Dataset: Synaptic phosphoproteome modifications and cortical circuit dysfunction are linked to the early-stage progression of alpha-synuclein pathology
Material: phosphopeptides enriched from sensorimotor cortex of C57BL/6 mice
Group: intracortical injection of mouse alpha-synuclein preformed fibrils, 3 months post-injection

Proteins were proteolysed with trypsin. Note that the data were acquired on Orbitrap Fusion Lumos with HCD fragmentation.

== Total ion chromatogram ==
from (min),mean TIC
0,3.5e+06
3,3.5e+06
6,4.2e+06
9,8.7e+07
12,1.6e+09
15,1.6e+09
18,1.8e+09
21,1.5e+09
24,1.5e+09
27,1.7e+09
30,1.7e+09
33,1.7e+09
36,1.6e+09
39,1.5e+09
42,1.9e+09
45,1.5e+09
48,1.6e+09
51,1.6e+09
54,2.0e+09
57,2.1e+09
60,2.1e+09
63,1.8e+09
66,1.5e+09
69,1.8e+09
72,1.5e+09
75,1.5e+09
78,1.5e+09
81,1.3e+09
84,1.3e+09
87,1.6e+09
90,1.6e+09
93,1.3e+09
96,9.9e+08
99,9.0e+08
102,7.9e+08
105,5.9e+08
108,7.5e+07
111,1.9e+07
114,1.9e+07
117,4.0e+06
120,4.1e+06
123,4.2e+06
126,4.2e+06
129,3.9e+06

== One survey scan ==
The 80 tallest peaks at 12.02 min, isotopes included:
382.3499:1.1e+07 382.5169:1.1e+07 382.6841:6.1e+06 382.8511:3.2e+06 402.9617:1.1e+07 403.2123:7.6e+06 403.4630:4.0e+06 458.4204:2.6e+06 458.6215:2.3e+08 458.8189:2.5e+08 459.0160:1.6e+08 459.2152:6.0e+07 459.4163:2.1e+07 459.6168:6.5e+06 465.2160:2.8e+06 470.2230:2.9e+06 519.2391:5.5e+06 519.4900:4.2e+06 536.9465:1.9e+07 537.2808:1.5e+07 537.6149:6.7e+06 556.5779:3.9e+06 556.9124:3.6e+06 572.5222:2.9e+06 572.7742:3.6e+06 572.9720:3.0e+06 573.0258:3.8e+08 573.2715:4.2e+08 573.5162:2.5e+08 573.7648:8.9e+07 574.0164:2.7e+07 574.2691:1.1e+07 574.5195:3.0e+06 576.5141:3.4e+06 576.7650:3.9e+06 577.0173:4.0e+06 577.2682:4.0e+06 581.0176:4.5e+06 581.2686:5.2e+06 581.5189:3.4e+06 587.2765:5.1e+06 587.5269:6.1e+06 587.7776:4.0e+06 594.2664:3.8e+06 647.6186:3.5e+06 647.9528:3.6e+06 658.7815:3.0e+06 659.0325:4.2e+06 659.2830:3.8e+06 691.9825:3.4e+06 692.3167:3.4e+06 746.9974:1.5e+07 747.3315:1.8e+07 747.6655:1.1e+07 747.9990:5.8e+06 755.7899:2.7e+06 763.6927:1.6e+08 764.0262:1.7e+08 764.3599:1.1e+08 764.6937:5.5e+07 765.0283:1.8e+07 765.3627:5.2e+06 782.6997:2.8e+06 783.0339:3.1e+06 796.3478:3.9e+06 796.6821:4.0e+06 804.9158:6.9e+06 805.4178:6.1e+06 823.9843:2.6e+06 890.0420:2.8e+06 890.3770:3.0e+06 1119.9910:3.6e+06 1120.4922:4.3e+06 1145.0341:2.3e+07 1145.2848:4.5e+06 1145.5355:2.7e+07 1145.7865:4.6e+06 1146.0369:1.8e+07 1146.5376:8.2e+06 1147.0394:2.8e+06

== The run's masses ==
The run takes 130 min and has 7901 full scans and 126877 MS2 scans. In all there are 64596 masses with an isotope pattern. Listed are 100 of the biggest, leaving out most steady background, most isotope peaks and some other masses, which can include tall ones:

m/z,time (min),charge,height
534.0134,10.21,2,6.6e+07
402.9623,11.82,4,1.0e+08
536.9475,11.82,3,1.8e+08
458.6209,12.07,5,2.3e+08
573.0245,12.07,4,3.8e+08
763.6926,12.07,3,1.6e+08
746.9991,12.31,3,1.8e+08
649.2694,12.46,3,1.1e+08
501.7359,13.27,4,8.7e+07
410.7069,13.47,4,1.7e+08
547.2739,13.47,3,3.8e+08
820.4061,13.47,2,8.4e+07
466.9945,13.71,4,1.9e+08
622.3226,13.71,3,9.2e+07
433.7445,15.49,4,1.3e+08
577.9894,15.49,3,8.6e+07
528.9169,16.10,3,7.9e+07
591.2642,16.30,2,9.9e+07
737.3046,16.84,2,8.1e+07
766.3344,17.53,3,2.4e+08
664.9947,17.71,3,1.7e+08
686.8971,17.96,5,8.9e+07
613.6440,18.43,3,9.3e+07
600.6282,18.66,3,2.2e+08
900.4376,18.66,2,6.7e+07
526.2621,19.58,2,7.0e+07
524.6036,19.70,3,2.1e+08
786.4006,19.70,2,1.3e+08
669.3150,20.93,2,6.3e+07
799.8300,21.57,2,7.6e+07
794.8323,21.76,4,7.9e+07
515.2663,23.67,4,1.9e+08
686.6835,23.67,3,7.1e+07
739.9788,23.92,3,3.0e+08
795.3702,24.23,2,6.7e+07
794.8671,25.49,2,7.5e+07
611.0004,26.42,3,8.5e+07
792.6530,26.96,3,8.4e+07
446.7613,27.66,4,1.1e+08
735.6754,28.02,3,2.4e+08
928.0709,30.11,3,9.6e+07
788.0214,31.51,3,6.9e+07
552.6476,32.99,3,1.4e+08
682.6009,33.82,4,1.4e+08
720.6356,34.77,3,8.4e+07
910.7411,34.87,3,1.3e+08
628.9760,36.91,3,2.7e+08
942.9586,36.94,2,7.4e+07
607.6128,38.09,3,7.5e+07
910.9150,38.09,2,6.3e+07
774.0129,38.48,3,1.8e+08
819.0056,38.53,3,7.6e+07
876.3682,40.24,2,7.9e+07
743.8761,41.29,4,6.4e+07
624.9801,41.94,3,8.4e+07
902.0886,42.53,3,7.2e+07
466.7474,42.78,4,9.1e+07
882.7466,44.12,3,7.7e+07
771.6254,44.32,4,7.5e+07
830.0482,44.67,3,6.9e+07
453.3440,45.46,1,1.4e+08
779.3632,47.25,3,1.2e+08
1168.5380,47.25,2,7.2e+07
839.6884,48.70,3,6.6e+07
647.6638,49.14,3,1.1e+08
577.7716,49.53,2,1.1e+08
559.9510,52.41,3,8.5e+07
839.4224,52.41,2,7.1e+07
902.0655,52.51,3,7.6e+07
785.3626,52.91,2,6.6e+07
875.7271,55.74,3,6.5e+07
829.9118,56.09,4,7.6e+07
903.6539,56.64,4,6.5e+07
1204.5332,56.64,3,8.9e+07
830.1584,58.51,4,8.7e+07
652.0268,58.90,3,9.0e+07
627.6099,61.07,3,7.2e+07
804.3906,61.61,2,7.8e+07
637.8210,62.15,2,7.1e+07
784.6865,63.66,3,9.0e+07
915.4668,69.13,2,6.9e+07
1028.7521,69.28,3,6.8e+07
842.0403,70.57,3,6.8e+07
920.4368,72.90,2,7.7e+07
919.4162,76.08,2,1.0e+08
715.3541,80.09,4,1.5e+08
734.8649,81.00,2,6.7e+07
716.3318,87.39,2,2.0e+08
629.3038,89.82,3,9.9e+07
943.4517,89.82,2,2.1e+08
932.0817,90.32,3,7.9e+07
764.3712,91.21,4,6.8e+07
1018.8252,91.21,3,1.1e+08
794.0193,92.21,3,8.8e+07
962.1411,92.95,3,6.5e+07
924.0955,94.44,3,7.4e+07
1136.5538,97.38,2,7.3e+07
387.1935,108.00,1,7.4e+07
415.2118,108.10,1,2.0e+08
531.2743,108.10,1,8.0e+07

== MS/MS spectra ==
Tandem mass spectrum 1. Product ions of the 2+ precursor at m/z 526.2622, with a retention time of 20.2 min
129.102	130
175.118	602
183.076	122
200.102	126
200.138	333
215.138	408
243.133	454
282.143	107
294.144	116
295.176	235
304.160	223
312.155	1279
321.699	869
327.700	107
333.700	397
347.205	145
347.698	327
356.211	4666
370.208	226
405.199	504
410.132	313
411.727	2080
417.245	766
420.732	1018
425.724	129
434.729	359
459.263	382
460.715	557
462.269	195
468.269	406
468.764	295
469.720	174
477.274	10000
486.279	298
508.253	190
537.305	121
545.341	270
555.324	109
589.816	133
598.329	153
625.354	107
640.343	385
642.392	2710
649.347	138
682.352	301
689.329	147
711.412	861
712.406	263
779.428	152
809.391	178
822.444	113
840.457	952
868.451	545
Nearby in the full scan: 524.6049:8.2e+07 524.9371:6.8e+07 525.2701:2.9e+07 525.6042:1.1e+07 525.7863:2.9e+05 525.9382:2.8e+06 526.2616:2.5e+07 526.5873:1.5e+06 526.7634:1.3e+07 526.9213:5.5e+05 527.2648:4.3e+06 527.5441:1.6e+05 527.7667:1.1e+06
Candidates:
- IES(+79.97)PKLER (0.99)
Protein: Heat shock protein 105 kDa (Hsph1, Q61699)
Annotation:
- precursor-98^2, 477.274
- y(6)-98^2, 356.211
- y(5), 642.392
- b(3)-98, 312.155
- y(7)-98^2, 420.732
- y(7)-98, 840.457
- y(5)^2, 321.699
- y(6)-98, 711.412
- y(3), 417.245
- y(1), 175.118
- y(7)-18^2, 460.715
- y(6)^2, 405.199
- b(2), 243.133
- a(2), 215.138
- b(3), 410.132
- y(4), 545.341
- y(2), 304.160
- y(6), 809.391
- y(7)^2, 469.720
- b(7)-98, 779.428
- b(5)-98, 537.305

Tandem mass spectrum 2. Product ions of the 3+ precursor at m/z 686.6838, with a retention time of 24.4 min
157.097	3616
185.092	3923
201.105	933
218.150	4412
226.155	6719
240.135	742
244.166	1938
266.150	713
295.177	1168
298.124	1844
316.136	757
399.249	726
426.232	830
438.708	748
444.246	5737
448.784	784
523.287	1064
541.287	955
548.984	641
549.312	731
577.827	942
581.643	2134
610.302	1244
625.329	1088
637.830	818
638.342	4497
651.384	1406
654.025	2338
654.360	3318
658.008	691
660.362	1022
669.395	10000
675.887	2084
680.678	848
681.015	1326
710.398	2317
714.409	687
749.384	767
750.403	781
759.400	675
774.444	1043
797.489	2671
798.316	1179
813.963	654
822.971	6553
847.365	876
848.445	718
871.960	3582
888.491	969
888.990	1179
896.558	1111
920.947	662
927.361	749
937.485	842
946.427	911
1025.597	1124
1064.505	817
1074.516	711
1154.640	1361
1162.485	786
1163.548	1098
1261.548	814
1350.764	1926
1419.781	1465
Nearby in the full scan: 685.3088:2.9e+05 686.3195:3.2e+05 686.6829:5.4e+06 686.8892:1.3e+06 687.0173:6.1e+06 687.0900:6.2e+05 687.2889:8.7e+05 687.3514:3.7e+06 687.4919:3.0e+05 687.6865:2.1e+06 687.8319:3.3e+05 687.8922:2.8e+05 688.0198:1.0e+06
Candidates:
- SPMPKS(+79.97)PVEEVKPKPEAK (0.99)
Protein: Neurofilament medium polypeptide (Nefm, P08553)
Annotation:
- y(6), 669.395
- int(PK), 226.155
- y(15)-98^2, 822.971
- y(4), 444.246
- y(2), 218.150
- b(2), 185.092
- a(2), 157.097
- y(15)^2, 871.960
- precursor-98^3 13C, 654.360
- y(7), 797.489
- precursor-98^3, 654.025
- y(13)-98^2, 710.398
- y(15)^3, 581.643
- y(12)^2, 675.887
- y(12), 1350.764
- b(3)-18, 298.124
- y(13)-98, 1419.781
- y(6)-18, 651.384
- y(10), 1154.640
- precursor-17^3, 681.015
- b(6)-98, 610.302
- y(16)-98^2 13C, 888.990
- y(9), 1025.597
- y(8), 896.558
- int(PKPEA), 523.287
- y(14)-98^2, 774.444
- y(16)-98^2, 888.491
- b(5), 541.287
- y(10)^2, 577.827
- precursor-18^3, 680.678
- y(16)^2, 937.485
- y(4)-18, 426.232
- b(10)-98, 1064.505
- b(11), 1261.548
- b(10), 1162.485
- y(8)^2, 448.784
- b(3), 316.136
- y(7)^2, 399.249
- b(16)^2, 920.947

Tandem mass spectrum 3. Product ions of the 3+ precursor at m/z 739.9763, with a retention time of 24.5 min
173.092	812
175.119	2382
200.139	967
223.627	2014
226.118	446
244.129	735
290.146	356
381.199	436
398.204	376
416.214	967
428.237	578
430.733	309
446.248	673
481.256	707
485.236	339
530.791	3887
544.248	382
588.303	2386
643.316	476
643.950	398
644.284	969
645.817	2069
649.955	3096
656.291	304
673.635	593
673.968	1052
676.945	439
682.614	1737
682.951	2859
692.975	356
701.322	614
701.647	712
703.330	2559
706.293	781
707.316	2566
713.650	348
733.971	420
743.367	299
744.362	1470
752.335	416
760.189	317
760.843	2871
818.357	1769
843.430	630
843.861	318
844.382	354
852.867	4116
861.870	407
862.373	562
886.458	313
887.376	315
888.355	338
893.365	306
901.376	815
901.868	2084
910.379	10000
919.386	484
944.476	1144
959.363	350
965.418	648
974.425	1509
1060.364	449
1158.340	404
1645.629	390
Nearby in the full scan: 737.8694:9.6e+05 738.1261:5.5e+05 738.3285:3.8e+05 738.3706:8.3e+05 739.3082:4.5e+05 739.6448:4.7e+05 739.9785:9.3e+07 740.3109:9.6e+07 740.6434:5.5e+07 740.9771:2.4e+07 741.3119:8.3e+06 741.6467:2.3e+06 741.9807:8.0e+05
Candidates:
- TAKDS(+79.97)DDDDDVTVTVDRDR (0.99)
Protein: Syntaxin-1A (Stx1a, O35526)
Annotation:
- y(16)-98^2, 910.379
- y(15)-98^2, 852.867
- y(9)^2, 530.791
- y(13)^2, 760.843
- y(17)^3 13C, 682.951
- precursor-98^3, 707.316
- y(12)^2, 703.330
- y(10)^2, 588.303
- y(1), 175.119
- y(11)^2, 645.817
- y(3)^2, 223.627
- y(14)^2, 818.357
- y(17)^3, 682.614
- y(17)-98^2, 974.425
- y(6)-17, 744.362
- y(8)-17, 944.476
- int(AK), 200.139
- b(4), 416.214
- b(2), 173.092
- y(18)^3, 706.293
- int(KD), 244.129
- y(8)^2, 481.256
- y(3), 446.248
- y(7)-17, 843.430
- y(3)-18, 428.237
- y(5)-17, 643.316
- b(10)-98, 1060.364
- y(6)^2, 381.199
- precursor-18^3, 733.971
- y(13)-17^2, 752.335
- b(10), 1158.340
- y(4)-17, 544.248
- b(4)-18, 398.204
- y(2), 290.146
- y(16)^2, 959.363
- b(5)-98, 485.236
- y(7)^2, 430.733

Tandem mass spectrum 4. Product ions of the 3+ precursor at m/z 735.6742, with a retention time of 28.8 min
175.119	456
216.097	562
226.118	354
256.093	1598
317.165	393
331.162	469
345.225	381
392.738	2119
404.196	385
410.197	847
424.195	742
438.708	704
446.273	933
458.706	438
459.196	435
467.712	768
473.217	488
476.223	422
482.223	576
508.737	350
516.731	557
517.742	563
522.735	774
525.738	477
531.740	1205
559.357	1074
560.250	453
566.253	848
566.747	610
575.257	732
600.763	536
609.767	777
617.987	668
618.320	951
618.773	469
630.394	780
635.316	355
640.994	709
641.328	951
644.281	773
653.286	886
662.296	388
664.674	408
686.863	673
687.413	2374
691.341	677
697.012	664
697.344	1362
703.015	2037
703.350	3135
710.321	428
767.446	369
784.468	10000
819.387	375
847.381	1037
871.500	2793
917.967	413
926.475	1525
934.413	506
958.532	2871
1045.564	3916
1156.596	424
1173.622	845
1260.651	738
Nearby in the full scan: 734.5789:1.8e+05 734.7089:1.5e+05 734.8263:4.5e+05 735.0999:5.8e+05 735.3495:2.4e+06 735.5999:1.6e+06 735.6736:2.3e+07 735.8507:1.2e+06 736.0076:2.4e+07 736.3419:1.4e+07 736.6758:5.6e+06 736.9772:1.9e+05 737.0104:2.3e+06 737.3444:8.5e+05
Candidates:
- DAS(+79.97)PGRGSHSQSSSPGALTLGR (0.99)
Protein: Synapsin-1 (Syn1, O88935)
Annotation:
- y(8), 784.468
- y(11), 1045.564
- precursor-98^3 13C, 703.350
- y(10), 958.532
- y(9), 871.500
- y(7), 687.413
- y(8)^2, 392.738
- precursor-98^3, 703.015
- b(3)-98, 256.093
- y(19)^2, 926.475
- b(11)-98^2, 531.740
- y(5), 559.357
- b(9)-98, 847.381
- y(19)^3 13C, 618.320
- y(4), 446.273
- y(12), 1173.622
- y(6), 630.394
- b(10)-98^2, 467.712
- b(9)-98^2, 424.195
- y(13), 1260.651
- b(12)-98^2, 575.257
- y(19)^3, 617.987
- int(SQ), 216.097
- b(10)-98, 934.413
- b(13)-98^2, 618.773
- y(1), 175.119
- b(8)-98, 710.321
- y(12)-17, 1156.596
- y(19)-17^2, 917.967
- y(3), 345.225
- y(8)-17, 767.446
- int(PGA), 226.118

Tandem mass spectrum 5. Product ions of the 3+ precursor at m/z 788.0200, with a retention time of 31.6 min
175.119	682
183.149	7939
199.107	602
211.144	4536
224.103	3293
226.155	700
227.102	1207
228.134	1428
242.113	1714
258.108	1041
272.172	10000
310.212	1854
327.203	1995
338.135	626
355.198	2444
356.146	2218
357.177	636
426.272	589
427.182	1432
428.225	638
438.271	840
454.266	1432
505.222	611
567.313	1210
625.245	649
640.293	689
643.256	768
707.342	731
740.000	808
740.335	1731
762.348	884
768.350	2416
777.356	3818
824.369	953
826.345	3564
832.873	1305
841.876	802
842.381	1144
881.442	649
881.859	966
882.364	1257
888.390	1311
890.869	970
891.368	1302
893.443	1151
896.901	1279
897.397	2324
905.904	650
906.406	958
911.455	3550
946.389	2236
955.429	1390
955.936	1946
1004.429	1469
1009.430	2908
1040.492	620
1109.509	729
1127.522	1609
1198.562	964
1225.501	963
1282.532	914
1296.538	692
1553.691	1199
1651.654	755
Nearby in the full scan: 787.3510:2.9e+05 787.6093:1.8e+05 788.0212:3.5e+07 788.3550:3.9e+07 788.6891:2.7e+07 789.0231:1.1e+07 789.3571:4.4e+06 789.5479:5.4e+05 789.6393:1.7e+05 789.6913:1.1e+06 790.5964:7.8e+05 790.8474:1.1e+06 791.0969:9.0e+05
Candidates:
- GSPIVQEPEEASEPKEESS(+79.97)PR (0.80)
- GSPIVQEPEEASEPKEES(+79.97)SPR (0.15)
The fragments leave the site open.
Protein: Ankyrin-2 (Ank2, Q8C8R3)
Annotation for the first candidate:
- y(2), 272.172
- int(PI-28), 183.149
- int(PI), 211.144
- y(14)-98^2, 777.356
- y(14)^2, 826.345
- y(8)-98, 911.455
- b(3)-18, 224.103
- y(8), 1009.430
- b(4), 355.198
- y(16)-17^2, 946.389
- int(EPE), 356.146
- a(4), 327.203
- int(PIV), 310.212
- y(19)^3 13C, 740.335
- b(3), 242.113
- y(10)-98, 1127.522
- y(17)^2, 1004.429
- int(PEEA), 427.182
- b(5), 454.266
- int(VQ), 228.134
- y(15)^2 13C, 891.368
- y(15)-18^2 13C, 882.364
- int(PIVQE), 567.313
- int(EP), 227.102
- y(14)-98, 1553.691
- y(15)-98^2 13C, 842.381
- int(QE), 258.108
- y(15)^2, 890.869
- y(15)-18^2, 881.859
- y(11)-98, 1198.562
- y(10), 1225.501
- y(16)-98^2 13C, 906.406
- int(PIVQ), 438.271
- y(19)^3, 740.000
- y(15)-98^2, 841.876
- int(PEEASE), 643.256
- y(19)^2, 1109.509
- int(PK), 226.155
- y(11), 1296.538
- y(1), 175.119
- y(16)-98^2, 905.904
- y(4)-98, 428.225
- int(VQE), 357.177
- int(EPE-18), 338.135
- y(9)-98, 1040.492
- y(8)^2, 505.222
- int(EP-28), 199.107
- a(5), 426.272

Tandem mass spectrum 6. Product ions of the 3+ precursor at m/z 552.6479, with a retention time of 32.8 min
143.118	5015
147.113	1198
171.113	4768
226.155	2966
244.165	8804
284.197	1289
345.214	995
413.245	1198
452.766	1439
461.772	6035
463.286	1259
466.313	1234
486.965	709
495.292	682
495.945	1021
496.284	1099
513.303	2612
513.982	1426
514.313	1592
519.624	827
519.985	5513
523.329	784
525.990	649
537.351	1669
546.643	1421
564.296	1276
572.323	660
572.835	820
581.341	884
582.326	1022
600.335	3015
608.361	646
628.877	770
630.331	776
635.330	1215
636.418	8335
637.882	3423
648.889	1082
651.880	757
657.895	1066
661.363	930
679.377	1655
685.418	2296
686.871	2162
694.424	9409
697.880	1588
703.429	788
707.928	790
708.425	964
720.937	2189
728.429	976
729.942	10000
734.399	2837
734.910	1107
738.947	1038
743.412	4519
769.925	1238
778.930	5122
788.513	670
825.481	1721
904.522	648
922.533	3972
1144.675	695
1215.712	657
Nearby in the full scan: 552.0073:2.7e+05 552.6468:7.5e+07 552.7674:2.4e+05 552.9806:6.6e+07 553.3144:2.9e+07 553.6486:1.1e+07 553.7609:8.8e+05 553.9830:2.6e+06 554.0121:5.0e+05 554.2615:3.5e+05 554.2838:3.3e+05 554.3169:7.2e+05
Candidates:
- VAIIRT(+79.97)PPKSPATPK (0.99)
Protein: Microtubule-associated protein 2 (Map2, P20357)
Annotation:
- y(14)-98^2, 729.942
- y(13)-98^2, 694.424
- y(2), 244.165
- b(6)-98, 636.418
- y(9)^2, 461.772
- precursor-98^3, 519.985
- y(14)^2, 778.930
- a(2), 143.118
- b(2), 171.113
- y(13)^2, 743.412
- y(9), 922.533
- y(12)-98^2, 637.882
- y(6), 600.335
- y(2)-18, 226.155
- b(6), 734.399
- y(5), 513.303
- y(12)^2, 686.871
- y(8), 825.481
- b(13)-18^2, 697.880
- y(9)-18^2, 452.766
- precursor-18^3, 546.643
- b(3), 284.197
- y(14)-18^2, 769.925
- y(1), 147.113
- y(8)^2, 413.245
- y(13)^3 13C, 496.284
- b(13)-98^2, 657.895
- y(6)-18, 582.326
- y(13)^3, 495.945
- y(3), 345.214
- y(7), 728.429
- y(11)-98^2, 581.341
- y(14)^3, 519.624
- b(10)-98^2, 523.329
- y(11)^2, 630.331
- y(5)-18, 495.292
- b(10)^2, 572.323
- y(9)-18, 904.522

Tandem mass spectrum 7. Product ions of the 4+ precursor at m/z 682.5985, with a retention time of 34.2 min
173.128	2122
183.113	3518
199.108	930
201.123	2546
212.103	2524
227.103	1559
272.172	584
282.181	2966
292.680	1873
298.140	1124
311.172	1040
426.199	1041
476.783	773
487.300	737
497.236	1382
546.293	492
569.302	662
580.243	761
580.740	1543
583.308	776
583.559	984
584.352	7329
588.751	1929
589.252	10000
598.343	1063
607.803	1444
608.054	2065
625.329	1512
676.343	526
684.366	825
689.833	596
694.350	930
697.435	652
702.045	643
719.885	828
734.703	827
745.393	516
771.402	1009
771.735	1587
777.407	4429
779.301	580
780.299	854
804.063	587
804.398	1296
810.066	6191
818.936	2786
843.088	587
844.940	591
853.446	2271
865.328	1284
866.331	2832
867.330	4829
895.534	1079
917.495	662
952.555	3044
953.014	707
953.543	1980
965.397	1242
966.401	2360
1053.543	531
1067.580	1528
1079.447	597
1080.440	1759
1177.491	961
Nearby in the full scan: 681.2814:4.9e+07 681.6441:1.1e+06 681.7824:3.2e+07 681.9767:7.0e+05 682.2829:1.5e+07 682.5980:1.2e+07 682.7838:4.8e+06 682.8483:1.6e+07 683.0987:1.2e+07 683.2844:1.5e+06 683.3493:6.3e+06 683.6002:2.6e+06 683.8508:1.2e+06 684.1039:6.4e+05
Candidates:
- VTVPEAQAKS(+79.97)PTAGDKDGPTLPSKPR (0.98)
Protein: Sodium/potassium/calcium exchanger 2 (Slc24a2, Q8BUN9)
Annotation:
- y(5), 584.352
- y(23)^3, 810.066
- b(2)-18, 183.113
- y(9), 952.555
- b(3)-18, 282.181
- y(16)^2, 818.936
- b(2), 201.123
- y(17)-98^2, 853.446
- a(2), 173.128
- y(23)^4 13C, 608.054
- y(5)^2, 292.680
- int(PE), 227.103
- y(10), 1067.580
- int(PEAQAK), 625.329
- y(23)^4, 607.803
- int(PEAQA), 497.236
- int(PEA), 298.140
- y(8), 895.534
- y(11)^2, 598.343
- int(PEAQ), 426.199
- int(PT), 199.108
- y(14)^2, 719.885
- y(21)^3, 734.703
- y(13)^2, 684.366
- y(9)^2, 476.783
- y(4), 487.300
- y(19)-98^2, 953.014
- y(18)-98^2, 917.495
- y(6), 697.435
- y(24)^3, 843.088
- y(2), 272.172
- y(16)^3, 546.293

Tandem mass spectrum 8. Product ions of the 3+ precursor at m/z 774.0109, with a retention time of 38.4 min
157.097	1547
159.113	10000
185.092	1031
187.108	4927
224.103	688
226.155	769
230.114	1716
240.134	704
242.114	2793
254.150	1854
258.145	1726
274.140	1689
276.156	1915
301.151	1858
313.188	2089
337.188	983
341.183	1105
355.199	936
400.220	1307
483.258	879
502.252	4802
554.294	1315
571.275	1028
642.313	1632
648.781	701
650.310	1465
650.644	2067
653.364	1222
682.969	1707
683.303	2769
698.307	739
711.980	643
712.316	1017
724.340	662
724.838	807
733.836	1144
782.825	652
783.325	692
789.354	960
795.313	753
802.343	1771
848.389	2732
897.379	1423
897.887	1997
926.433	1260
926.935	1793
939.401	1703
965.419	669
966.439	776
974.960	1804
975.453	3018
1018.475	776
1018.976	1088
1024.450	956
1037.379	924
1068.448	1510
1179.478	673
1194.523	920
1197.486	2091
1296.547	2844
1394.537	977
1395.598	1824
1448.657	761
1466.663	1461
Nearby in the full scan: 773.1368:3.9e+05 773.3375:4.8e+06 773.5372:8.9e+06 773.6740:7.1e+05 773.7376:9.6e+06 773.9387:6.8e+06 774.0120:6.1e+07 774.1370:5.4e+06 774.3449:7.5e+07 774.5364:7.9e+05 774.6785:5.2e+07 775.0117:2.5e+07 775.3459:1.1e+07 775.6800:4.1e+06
Candidates:
- SVSPGVTQAVVEEHC(+57.02)AS(+79.97)PEEK (0.99)
Protein: Microtubule-associated protein 1B (Map1b, P14873)
Annotation:
- a(2), 159.113
- b(2), 187.108
- y(4), 502.252
- y(18)-98^2 13C, 975.453
- y(11)-98, 1296.547
- int(SPG), 242.114
- y(18)^3 13C, 683.303
- y(15)-98^2, 848.389
- y(10)-98, 1197.486
- y(15)^2 13C, 897.887
- y(2), 276.156
- int(TQA), 301.151
- int(PGV), 254.150
- y(18)-98^2, 974.960
- y(17)-98^2 13C, 926.935
- y(7)-98, 802.343
- y(2)-18, 258.145
- int(TQ), 230.114
- y(18)^3, 682.969
- y(8)-98, 939.401
- b(3), 274.140
- y(6)-98, 642.313
- int(GV), 157.097
- y(9)-98, 1068.448
- y(13)-98, 1466.663
- y(15)^2, 897.379
- int(PGVTQA), 554.294
- int(VTQA), 400.220
- y(17)-98^2, 926.433
- y(13)-98^2, 733.836
- int(VSPG), 341.183
- y(19)-98^2 13C, 1018.976
- int(SP), 185.092
- y(5)-98, 571.275
- y(19)^3 13C, 712.316
- y(11), 1394.537
- int(PGVT), 355.199
- y(8), 1037.379
- int(PGVTQ), 483.258
- y(19)-98^2, 1018.475
- y(11)-98^2, 648.781
- y(13)^2 13C, 783.325
- int(SPG-18), 224.103
- y(13)^2, 782.825
- y(19)^3, 711.980

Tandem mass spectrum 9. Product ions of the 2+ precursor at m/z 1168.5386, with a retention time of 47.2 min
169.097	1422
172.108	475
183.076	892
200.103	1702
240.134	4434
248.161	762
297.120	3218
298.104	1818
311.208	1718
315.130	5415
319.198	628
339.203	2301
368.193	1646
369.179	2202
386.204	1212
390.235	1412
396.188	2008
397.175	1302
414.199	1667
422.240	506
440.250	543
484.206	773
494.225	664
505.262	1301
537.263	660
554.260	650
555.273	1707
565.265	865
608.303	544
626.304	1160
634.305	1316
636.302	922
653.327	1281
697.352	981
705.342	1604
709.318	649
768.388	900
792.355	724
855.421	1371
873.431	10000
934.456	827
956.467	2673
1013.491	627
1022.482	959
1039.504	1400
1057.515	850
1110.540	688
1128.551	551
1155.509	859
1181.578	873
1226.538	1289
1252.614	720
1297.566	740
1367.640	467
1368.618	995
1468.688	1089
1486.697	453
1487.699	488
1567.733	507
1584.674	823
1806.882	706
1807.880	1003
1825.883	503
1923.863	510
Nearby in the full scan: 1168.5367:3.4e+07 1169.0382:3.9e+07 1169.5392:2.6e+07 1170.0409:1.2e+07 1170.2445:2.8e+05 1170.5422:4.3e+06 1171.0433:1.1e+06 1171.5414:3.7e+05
Candidates:
- QADVPAAVTDAAATT(+79.97)PAAEDAATK (0.95)
Protein: Neuromodulin (Gap43, P06837)
Annotation:
- y(9), 873.431
- b(3), 315.130
- int(PAA), 240.134
- b(3)-18, 297.120
- y(10)-98, 956.467
- int(VPAA), 339.203
- int(PAAE), 369.179
- b(4)-18, 396.188
- b(3)-17, 298.104
- b(2), 200.103
- b(4), 414.199
- y(7), 705.342
- int(PA), 169.097
- y(4), 390.235
- b(11), 1039.504
- y(9)-18, 855.421
- y(6), 634.305
- b(4)-17, 397.175
- y(5), 505.262
- y(12), 1226.538
- b(7), 653.327
- a(4), 386.204
- y(14), 1368.618
- b(11)-17, 1022.482
- b(7)-17, 636.302
- b(2)-17, 183.076
- b(13), 1181.578
- b(6)-17, 565.265
- y(11)-98, 1057.515
- y(16), 1584.674
- int(PAAED), 484.206
- y(2), 248.161
- y(13), 1297.566
- b(12), 1110.540
- b(5)-17, 494.225
- y(3), 319.198
- y(12)-98, 1128.551
- int(PAAVT), 440.250
- y(16)-98 13C, 1487.699
- a(2), 172.108
- y(16)-98, 1486.697

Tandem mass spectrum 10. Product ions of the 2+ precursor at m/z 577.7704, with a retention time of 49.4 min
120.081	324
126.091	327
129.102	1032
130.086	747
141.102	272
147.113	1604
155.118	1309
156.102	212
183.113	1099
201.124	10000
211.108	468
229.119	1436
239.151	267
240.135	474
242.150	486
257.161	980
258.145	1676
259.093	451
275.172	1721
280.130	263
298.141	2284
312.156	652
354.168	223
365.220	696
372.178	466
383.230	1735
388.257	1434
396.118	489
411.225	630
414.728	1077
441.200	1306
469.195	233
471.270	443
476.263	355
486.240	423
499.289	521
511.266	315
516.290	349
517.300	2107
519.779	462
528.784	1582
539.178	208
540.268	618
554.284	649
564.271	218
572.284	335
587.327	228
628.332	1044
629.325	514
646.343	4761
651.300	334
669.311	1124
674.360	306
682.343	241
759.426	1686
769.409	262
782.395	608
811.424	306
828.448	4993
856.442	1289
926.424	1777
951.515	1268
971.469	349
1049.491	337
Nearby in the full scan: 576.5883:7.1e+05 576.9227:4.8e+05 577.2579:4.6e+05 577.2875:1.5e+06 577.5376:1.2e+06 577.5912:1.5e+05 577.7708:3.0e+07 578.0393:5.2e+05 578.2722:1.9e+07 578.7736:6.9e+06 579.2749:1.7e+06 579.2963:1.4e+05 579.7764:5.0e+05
Candidates:
- DLS(+79.97)LEEIQK (0.99)
Protein: Stathmin (Stmn1, P54227) (or a close relative)
Annotation:
- a(2), 201.124
- y(7)-98, 828.448
- y(5), 646.343
- b(3)-98, 298.141
- y(4), 517.300
- y(7), 926.424
- y(2), 275.172
- y(6), 759.426
- y(2)-17, 258.145
- y(1), 147.113
- precursor-98^2, 528.784
- b(2), 229.119
- y(3), 388.257
- b(6)-98, 669.311
- y(7)-98^2, 414.728
- y(5)-18, 628.332
- y(1)-18, 129.102
- y(2)-18, 257.161
- y(1)-17, 130.086
- b(4)-98, 411.225
- b(5)-98, 540.268
- b(7)-98, 782.395
- y(4)-18, 499.289
- b(3), 396.118
- int(IQ), 242.150
- b(2)-18, 211.108
- int(LEE), 372.178
- int(EE), 259.093
- y(8)-98^2, 471.270
- int(LEE-18), 354.168
- int(S(+79.97)LEE), 539.178

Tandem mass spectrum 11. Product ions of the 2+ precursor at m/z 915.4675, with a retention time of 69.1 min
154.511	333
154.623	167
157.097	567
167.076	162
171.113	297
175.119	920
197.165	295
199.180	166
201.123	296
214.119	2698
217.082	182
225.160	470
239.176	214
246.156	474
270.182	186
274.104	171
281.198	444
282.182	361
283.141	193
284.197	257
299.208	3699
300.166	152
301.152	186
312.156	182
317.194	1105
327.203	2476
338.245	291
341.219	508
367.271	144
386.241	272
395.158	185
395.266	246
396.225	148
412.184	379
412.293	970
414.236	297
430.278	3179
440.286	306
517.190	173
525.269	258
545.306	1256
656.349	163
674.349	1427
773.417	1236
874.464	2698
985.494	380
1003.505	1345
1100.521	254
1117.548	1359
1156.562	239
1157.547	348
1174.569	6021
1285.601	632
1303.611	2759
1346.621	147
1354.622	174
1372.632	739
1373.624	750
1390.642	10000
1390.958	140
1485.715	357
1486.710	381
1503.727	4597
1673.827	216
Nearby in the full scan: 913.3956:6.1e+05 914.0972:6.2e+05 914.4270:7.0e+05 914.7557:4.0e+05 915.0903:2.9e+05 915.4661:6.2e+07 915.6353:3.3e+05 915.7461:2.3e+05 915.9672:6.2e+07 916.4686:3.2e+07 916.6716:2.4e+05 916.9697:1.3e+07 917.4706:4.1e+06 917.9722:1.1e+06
Candidates:
- GVGIISEGNETVEDIAAR (0.99)
Protein: Sodium/potassium-transporting ATPase subunit alpha-3 (Atp1a3, Q6PIC6) (or a close relative)
Annotation:
- y(13), 1390.642
- y(11), 1174.569
- y(14), 1503.727
- a(4), 299.208
- y(4), 430.278
- y(12), 1303.611
- b(3), 214.119
- y(8), 874.464
- b(4), 327.203
- y(6), 674.349
- y(10), 1117.548
- y(9), 1003.505
- y(5), 545.306
- y(7), 773.417
- y(3), 317.194
- a(5), 412.293
- y(1), 175.119
- y(13)-17, 1373.624
- y(13)-18, 1372.632
- y(12)-18, 1285.601
- b(2), 157.097
- y(2), 246.156
- y(14)-17, 1486.710
- y(9)-18, 985.494
- y(14)-18, 1485.715
- y(11)-17, 1157.547
- b(5), 440.286
- int(GI), 171.113
- int(IS), 201.123
- int(GII), 284.197
- y(10)-17, 1100.521
- y(16), 1673.827
- int(VGI), 270.182
- int(SE), 217.082
- int(SEG), 274.104
- y(3)-17, 300.166

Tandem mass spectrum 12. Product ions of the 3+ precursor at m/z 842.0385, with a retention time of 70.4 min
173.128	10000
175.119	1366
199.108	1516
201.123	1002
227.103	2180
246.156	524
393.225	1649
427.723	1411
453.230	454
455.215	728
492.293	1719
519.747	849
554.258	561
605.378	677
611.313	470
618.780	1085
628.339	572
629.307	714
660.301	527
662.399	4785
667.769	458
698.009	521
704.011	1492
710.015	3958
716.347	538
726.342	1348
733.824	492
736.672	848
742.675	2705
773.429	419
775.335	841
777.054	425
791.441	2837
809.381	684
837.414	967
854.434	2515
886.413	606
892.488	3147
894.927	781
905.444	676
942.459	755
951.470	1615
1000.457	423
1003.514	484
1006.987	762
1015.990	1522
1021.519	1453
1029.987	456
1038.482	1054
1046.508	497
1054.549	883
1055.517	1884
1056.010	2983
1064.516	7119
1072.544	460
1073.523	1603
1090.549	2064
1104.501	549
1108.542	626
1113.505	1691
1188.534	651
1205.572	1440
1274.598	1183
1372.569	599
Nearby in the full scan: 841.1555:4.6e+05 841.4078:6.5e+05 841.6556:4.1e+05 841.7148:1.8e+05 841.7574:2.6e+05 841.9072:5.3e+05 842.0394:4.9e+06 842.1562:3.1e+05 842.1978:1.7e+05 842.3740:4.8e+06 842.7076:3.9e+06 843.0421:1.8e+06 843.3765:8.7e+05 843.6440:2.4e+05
Candidates:
- SLPELDRDKS(+79.97)DS(+79.97)ETEGLVFAR (0.98)
Protein: a variant or close relative of Band 4.1-like protein 1 (Epb41l1, Q9Z2H5)
Annotation:
- a(2), 173.128
- y(6), 662.399
- y(8), 892.488
- y(7), 791.441
- int(PE), 227.103
- y(10)-98, 1090.549
- y(4), 492.293
- y(19)-98^2, 1113.505
- y(3), 393.225
- int(PE-28), 199.108
- y(11)-98, 1205.572
- y(1), 175.119
- int(PELDRD), 726.342
- b(2), 201.123
- b(9), 1054.549
- y(19)^3, 775.335
- b(8)-17^2, 455.215
- precursor-98^3, 809.381
- y(5), 605.378
- y(10), 1188.534
- y(12)-98, 1372.569
- y(2), 246.156
- y(9)-18, 1003.514
- int(PELDR), 611.313
- y(17)-98^2, 1000.457
- y(7)-18, 773.429

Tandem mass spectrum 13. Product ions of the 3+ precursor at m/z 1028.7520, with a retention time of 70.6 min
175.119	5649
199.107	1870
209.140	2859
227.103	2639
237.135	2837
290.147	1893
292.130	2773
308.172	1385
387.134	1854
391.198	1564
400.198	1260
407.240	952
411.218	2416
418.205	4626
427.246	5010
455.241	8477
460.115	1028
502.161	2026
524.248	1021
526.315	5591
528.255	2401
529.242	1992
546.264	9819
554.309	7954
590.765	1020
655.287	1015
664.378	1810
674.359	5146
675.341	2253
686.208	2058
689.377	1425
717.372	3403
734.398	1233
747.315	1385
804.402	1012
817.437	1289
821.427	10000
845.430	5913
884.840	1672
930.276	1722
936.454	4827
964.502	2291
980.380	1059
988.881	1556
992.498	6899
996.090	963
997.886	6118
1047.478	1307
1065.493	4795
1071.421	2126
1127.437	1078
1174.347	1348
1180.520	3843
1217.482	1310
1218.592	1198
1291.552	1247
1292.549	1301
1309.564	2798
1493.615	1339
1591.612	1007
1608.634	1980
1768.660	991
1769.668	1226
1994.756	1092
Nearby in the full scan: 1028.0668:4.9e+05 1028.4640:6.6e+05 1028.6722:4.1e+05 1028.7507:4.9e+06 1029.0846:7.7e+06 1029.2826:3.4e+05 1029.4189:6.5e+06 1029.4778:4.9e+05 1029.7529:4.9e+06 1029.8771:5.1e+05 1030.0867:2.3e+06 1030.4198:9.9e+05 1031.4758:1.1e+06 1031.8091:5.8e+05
Candidates:
- FGIHVYQFPEC(+57.02)DS(+79.97)DEDEDFKQQDR (0.99)
Protein: Septin-5 (Septin5, Q9Z2Q6)
Annotation:
- y(6), 821.427
- y(4), 546.264
- b(4), 455.241
- b(5), 554.309
- b(8), 992.498
- y(16)-98^2, 997.886
- b(7), 845.430
- y(1), 175.119
- a(5), 526.315
- y(5), 674.359
- a(4), 427.246
- y(7), 936.454
- y(8), 1065.493
- y(3), 418.205
- y(9), 1180.520
- b(6), 717.372
- int(HV-28), 209.140
- int(HV), 237.135
- y(10), 1309.564
- int(YQ), 292.130
- int(PE), 227.103
- y(6)^2, 411.218
- y(4)-18, 528.255
- a(8), 964.502
- y(17)-98^2, 1071.421
- int(PEC(+57.02)D), 502.161
- y(13)-98, 1608.634
- y(2), 290.147
- int(PE-28), 199.107
- int(PEC(+57.02)), 387.134
- y(14)-98^2, 884.840
- int(VYQ), 391.198
- a(6), 689.377
- int(GIH), 308.172
- y(12)-98^2, 747.315
- y(12)-98, 1493.615
- y(8)-18, 1047.478
- y(10)-17, 1292.549
- a(7), 817.437
- y(3)-18, 400.198
- y(10)-18, 1291.552
- y(14)-98 13C, 1769.668
- b(10), 1218.592
- y(16)-98, 1994.756
- y(8)-18^2, 524.248
- y(9)^2, 590.765
- y(10)^2, 655.287
- y(6)-17, 804.402
- y(14)-98, 1768.660
- precursor-98^3, 996.090
- int(GIHV), 407.240

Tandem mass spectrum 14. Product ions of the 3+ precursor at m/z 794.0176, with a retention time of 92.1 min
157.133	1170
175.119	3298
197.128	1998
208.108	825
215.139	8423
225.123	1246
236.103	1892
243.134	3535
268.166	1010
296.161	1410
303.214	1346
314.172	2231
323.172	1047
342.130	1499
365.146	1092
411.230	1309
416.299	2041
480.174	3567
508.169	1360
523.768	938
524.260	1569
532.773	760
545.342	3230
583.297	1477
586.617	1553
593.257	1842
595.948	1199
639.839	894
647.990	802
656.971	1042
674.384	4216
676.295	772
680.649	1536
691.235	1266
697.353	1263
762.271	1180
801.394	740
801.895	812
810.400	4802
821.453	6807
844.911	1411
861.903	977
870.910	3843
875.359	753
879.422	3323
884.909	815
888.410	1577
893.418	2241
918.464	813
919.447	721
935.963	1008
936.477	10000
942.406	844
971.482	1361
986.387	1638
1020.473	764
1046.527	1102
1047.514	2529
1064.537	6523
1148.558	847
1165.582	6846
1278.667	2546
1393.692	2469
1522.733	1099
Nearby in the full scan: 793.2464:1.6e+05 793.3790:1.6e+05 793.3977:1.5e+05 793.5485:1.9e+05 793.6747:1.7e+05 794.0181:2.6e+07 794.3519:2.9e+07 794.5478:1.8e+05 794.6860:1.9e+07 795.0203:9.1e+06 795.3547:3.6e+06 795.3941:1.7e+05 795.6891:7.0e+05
Candidates:
- ELALS(+79.97)S(+79.97)PEDLTQDFEELKR (0.99)
Protein: Microtubule-associated protein 1A (Map1a, Q9QYR6)
Annotation:
- y(7), 936.477
- a(2), 215.139
- y(9), 1165.582
- y(6), 821.453
- y(8), 1064.537
- y(13)^2, 810.400
- y(5), 674.384
- b(2), 243.134
- y(1), 175.119
- y(4), 545.342
- y(10), 1278.667
- y(8)-17, 1047.514
- y(11), 1393.692
- b(3), 314.172
- y(3), 416.299
- y(8)-17^2, 524.260
- int(PED), 342.130
- y(9)^2, 583.297
- y(14)-98^2, 844.911
- b(3)-18, 296.161
- y(2), 303.214
- y(6)^2, 411.230
- y(11)^2, 697.353
- b(2)-18, 225.123
- y(8)-18, 1046.527
- y(12), 1522.733
- y(8)-18^2, 523.768
- y(10)^2, 639.839
- y(9)-17, 1148.558
- y(7)-18, 918.464
- y(13)-18^2 13C, 801.895
- y(17)-98^2, 1020.473
- y(8)^2, 532.773
- y(13)-18^2, 801.394
- y(7)-17, 919.447

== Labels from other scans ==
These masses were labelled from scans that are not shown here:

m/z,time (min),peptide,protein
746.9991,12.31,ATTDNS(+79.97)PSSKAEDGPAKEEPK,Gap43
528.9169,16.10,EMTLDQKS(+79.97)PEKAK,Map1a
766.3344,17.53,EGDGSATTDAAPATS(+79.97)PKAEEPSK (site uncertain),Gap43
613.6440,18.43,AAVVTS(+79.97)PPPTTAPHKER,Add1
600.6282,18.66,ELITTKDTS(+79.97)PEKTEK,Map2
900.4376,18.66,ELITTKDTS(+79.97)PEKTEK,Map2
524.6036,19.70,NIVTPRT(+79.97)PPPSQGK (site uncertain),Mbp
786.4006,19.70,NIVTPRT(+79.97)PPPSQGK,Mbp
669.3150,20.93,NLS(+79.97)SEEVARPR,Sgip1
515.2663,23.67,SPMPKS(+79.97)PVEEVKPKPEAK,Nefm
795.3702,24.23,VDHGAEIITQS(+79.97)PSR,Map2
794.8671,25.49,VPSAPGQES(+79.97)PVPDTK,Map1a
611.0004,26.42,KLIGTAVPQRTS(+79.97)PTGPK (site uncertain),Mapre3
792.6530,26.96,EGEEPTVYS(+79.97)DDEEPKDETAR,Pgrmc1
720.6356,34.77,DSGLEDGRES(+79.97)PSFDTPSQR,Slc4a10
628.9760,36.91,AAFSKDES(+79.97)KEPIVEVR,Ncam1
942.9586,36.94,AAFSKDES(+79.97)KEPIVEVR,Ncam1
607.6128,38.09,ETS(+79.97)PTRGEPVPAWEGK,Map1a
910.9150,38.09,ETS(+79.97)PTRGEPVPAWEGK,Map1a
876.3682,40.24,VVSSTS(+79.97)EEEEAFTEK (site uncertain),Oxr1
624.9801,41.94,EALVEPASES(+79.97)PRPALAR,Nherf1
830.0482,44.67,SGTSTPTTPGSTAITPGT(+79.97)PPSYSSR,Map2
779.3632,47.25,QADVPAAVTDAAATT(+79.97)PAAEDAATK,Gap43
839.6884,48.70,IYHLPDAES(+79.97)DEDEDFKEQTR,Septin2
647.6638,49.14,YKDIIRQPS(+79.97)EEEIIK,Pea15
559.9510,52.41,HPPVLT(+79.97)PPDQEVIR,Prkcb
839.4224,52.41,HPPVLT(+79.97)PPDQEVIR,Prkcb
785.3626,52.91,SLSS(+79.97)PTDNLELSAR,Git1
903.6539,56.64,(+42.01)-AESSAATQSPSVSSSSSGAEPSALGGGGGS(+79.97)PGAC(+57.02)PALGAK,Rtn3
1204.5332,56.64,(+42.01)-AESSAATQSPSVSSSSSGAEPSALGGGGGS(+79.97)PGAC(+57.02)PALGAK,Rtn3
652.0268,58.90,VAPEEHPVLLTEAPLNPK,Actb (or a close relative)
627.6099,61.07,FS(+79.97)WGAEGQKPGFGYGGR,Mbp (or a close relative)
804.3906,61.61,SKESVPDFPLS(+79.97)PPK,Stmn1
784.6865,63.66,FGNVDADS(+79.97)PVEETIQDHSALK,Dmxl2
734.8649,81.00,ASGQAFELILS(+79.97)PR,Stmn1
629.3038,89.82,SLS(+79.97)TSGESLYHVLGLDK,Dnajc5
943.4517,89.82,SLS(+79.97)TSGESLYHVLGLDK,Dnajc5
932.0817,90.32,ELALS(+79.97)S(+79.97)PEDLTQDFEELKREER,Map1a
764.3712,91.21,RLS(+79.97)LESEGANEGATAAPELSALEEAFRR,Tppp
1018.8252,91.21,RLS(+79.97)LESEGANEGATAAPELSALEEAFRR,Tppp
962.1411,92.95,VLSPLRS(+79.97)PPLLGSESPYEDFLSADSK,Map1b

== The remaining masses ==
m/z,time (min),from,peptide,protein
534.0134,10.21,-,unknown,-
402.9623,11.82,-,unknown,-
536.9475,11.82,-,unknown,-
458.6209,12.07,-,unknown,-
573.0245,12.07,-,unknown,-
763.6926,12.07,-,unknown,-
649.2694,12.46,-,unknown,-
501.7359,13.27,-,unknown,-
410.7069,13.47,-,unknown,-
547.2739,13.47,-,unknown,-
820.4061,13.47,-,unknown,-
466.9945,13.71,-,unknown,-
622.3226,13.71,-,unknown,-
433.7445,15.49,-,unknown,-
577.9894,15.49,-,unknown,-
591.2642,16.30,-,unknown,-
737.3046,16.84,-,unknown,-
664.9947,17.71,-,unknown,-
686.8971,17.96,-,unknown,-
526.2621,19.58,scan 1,IES(+79.97)PKLER,Hsph1
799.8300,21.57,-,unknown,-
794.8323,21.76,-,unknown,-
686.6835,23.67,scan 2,SPMPKS(+79.97)PVEEVKPKPEAK,Nefm
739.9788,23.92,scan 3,TAKDS(+79.97)DDDDDVTVTVDRDR,Stx1a
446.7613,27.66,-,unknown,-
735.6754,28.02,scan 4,DAS(+79.97)PGRGSHSQSSSPGALTLGR,Syn1
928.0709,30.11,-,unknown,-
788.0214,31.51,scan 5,GSPIVQEPEEASEPKEESS(+79.97)PR (site uncertain),Ank2
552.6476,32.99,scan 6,VAIIRT(+79.97)PPKSPATPK,Map2
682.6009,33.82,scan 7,VTVPEAQAKS(+79.97)PTAGDKDGPTLPSKPR,Slc24a2
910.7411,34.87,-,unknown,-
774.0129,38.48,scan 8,SVSPGVTQAVVEEHC(+57.02)AS(+79.97)PEEK,Map1b
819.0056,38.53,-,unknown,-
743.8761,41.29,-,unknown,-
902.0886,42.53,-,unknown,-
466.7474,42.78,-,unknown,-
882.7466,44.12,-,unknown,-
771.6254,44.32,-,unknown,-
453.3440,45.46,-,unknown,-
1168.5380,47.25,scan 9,QADVPAAVTDAAATT(+79.97)PAAEDAATK,Gap43
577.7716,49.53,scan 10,DLS(+79.97)LEEIQK,Stmn1 (or a close relative)
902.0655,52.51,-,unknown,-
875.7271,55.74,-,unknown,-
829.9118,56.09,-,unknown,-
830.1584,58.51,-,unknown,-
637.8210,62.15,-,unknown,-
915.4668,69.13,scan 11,GVGIISEGNETVEDIAAR,Atp1a3 (or a close relative)
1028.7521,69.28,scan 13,FGIHVYQFPEC(+57.02)DS(+79.97)DEDEDFKQQDR,Septin5
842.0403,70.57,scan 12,SLPELDRDKS(+79.97)DS(+79.97)ETEGLVFAR,a variant or close relative of Epb41l1
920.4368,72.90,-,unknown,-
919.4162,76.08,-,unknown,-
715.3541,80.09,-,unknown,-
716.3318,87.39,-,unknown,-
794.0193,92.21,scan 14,ELALS(+79.97)S(+79.97)PEDLTQDFEELKR,Map1a
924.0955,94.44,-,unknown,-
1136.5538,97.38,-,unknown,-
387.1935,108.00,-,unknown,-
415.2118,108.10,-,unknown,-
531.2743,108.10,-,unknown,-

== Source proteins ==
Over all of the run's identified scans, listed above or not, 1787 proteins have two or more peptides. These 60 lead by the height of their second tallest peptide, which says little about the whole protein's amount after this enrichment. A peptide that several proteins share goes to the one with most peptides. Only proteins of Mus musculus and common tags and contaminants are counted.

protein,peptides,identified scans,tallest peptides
"Neuromodulin (Gap43, P06837)",15,65,2.4e+08 1.8e+08 1.2e+08
"Microtubule-associated protein 2 (Map2, P20357)",54,178,2.2e+08 1.4e+08 6.9e+07
"Microtubule-associated protein 1A (Map1a, Q9QYR6)",88,288,8.8e+07 7.9e+07 7.9e+07
"Stathmin (Stmn1, P54227)",16,59,1.1e+08 7.8e+07 6.7e+07
"Microtubule-associated protein 1B (Map1b, P14873)",75,243,1.8e+08 6.5e+07 4.4e+07
"Membrane-associated progesterone receptor component 1 (Pgrmc1, O55022)",5,23,8.4e+07 6.1e+07 4.0e+06
"Neural cell adhesion molecule 1 (Ncam1, P13595)",29,72,2.7e+08 5.9e+07 1.9e+07
"Alpha-adducin (Add1, Q9QYC0)",28,83,9.3e+07 5.6e+07 5.2e+07
"Tubulin alpha-1B chain (Tuba1b, P05213) (or a close relative)",30,199,5.7e+07 5.3e+07 5.1e+07
"SH3-containing GRB2-like protein 3-interacting protein 1 (Sgip1, Q8VD37)",26,110,6.3e+07 4.8e+07 1.7e+07
"Microtubule-associated protein tau (Mapt, P10637)",25,106,5.0e+07 4.7e+07 2.9e+07
"Neurofilament medium polypeptide (Nefm, P08553)",30,130,1.9e+08 4.5e+07 2.0e+07
"Transcription elongation factor A protein-like 3 (Tceal3, Q8R0A5)",11,34,5.1e+07 4.4e+07 2.6e+07
"Synapsin-1 (Syn1, O88935)",28,99,2.4e+08 4.2e+07 1.1e+07
"Tubulin polymerization-promoting protein (Tppp, Q7TQD2)",9,28,1.1e+08 4.2e+07 6.9e+06
"Astrocytic phosphoprotein PEA-15 (Pea15, Q62048)",5,14,1.1e+08 4.0e+07 1.5e+07
"Dihydropyrimidinase-related protein 2 (Dpysl2, O08553)",38,102,4.2e+08 3.8e+07 1.6e+07
"Microtubule-associated protein 6 (Map6, Q7TSJ2)",29,57,5.6e+07 3.7e+07 2.1e+07
"Brain acid soluble protein 1 (Basp1, Q91XV3)",19,106,5.6e+07 3.6e+07 2.0e+07
"SRC kinase signaling inhibitor 1 (Srcin1, Q9QWI6)",38,88,5.6e+07 3.6e+07 1.5e+07
"Tubulin beta-5 chain (Tubb5, P99024)",38,159,4.6e+07 3.3e+07 3.1e+07
"Calcium/calmodulin-dependent protein kinase type II subunit alpha (Camk2a, P11798)",42,127,3.8e+07 3.2e+07 2.9e+07
"Disks large homolog 2 (Dlg2, Q91XM9)",16,29,4.0e+07 3.2e+07 2.8e+07
"Reticulon-4 (Rtn4, Q99P72)",23,83,3.5e+07 3.1e+07 2.7e+07
"Beta-adducin (Add2, Q9QYB8)",21,52,3.1e+07 3.1e+07 2.8e+07
"Myelin basic protein (Mbp, P04370)",14,50,2.1e+08 3.1e+07 2.3e+07
"AP-3 complex subunit delta-1 (Ap3d1, O54774)",8,27,3.2e+07 3.1e+07 3.1e+07
"Actin, cytoplasmic 1 (Actb, P60710)",28,145,9.0e+07 3.0e+07 2.2e+07
"DnaJ homolog subfamily C member 5 (Dnajc5, P60904)",9,52,9.9e+07 2.7e+07 1.5e+06
"Dematin (Dmtn, Q9WV69)",17,46,3.3e+07 2.5e+07 1.3e+07
"Catenin alpha-2 (Ctnna2, Q61301)",13,28,4.1e+07 2.5e+07 8.6e+06
"Elongation factor 1-delta (Eef1d, P57776)",4,8,3.7e+07 2.5e+07 5.9e+06
"ATP-dependent 6-phosphofructokinase, liver type (Pfkl, P12382)",8,14,4.7e+07 2.4e+07 9.2e+06
"Creatine kinase B-type (Ckb, Q04447)",23,87,3.0e+07 2.3e+07 7.5e+06
"Band 4.1-like protein 3 (Epb41l3, Q9WV92)",29,74,3.7e+07 2.3e+07 1.7e+07
"Septin-4 (Septin4, P28661)",10,40,3.0e+07 2.3e+07 1.9e+07
"Sodium-driven chloride bicarbonate exchanger (Slc4a10, Q5DTL9)",8,19,8.4e+07 2.3e+07 1.9e+06
"Glyceraldehyde-3-phosphate dehydrogenase (Gapdh, P16858)",23,136,2.6e+07 2.1e+07 1.7e+07
"Proline-rich transmembrane protein 3 (Prrt3, Q6PE13)",9,26,2.3e+07 2.1e+07 8.5e+06
"Rho GTPase-activating protein 32 (Arhgap32, Q811P8)",12,25,2.3e+07 2.1e+07 6.6e+06
"Dihydropyrimidinase-related protein 3 (Dpysl3, Q62188)",8,15,3.5e+07 2.1e+07 7.5e+06
"Capping protein inhibiting regulator of actin like (Cracdl, E9Q3M9)",24,54,6.1e+07 2.0e+07 1.6e+07
"G protein-regulated inducer of neurite outgrowth 1 (Gprin1, Q3UNH4)",22,42,3.0e+07 2.0e+07 8.8e+06
"Sodium/potassium-transporting ATPase subunit alpha-3 (Atp1a3, Q6PIC6)",60,235,6.9e+07 1.9e+07 1.9e+07
"Protein bassoon (Bsn, O88737)",55,130,1.9e+07 1.9e+07 1.5e+07
"Septin-5 (Septin5, Q9Z2Q6)",24,64,6.8e+07 1.9e+07 1.2e+07
"Synaptopodin (Synpo, Q8CC35)",20,46,2.0e+07 1.9e+07 1.6e+07
"Heat shock protein HSP 90-beta (Hsp90ab1, P11499)",27,40,3.1e+07 1.9e+07 7.7e+06
"Cell cycle exit and neuronal differentiation protein 1 (Cend1, Q9JKC6)",10,29,5.9e+07 1.9e+07 2.3e+06
"Clathrin coat assembly protein AP180 (Snap91, Q61548)",13,25,2.8e+07 1.9e+07 1.7e+06
"TOM1-like protein 2 (Tom1l2, Q5SRX1)",6,18,4.7e+07 1.9e+07 7.1e+06
"Protein kinase C gamma type (Prkcg, P63318)",20,56,7.9e+07 1.8e+07 1.4e+07
"Ras/Rap GTPase-activating protein SynGAP (Syngap1, F6SEU4)",29,72,4.0e+07 1.7e+07 1.5e+07
"14-3-3 protein zeta/delta (Ywhaz, P63101)",28,62,1.7e+07 1.7e+07 1.6e+07
"Neuronal membrane glycoprotein M6-a (Gpm6a, P35802)",10,46,3.3e+07 1.7e+07 4.0e+06
"AP2-associated protein kinase 1 (Aak1, Q3UHJ0)",18,43,2.5e+07 1.7e+07 3.7e+06
"ARF GTPase-activating protein GIT1 (Git1, Q68FF6)",7,20,6.6e+07 1.7e+07 5.4e+06
"Ankyrin-2 (Ank2, Q8C8R3)",82,190,6.9e+07 1.6e+07 1.6e+07
"Spectrin beta chain, non-erythrocytic 1 (Sptbn1, Q62261)",81,122,1.0e+08 1.6e+07 7.2e+06
"Plasma membrane calcium-transporting ATPase 2 (Atp2b2, Q9R0K7)",29,61,1.7e+07 1.6e+07 6.6e+06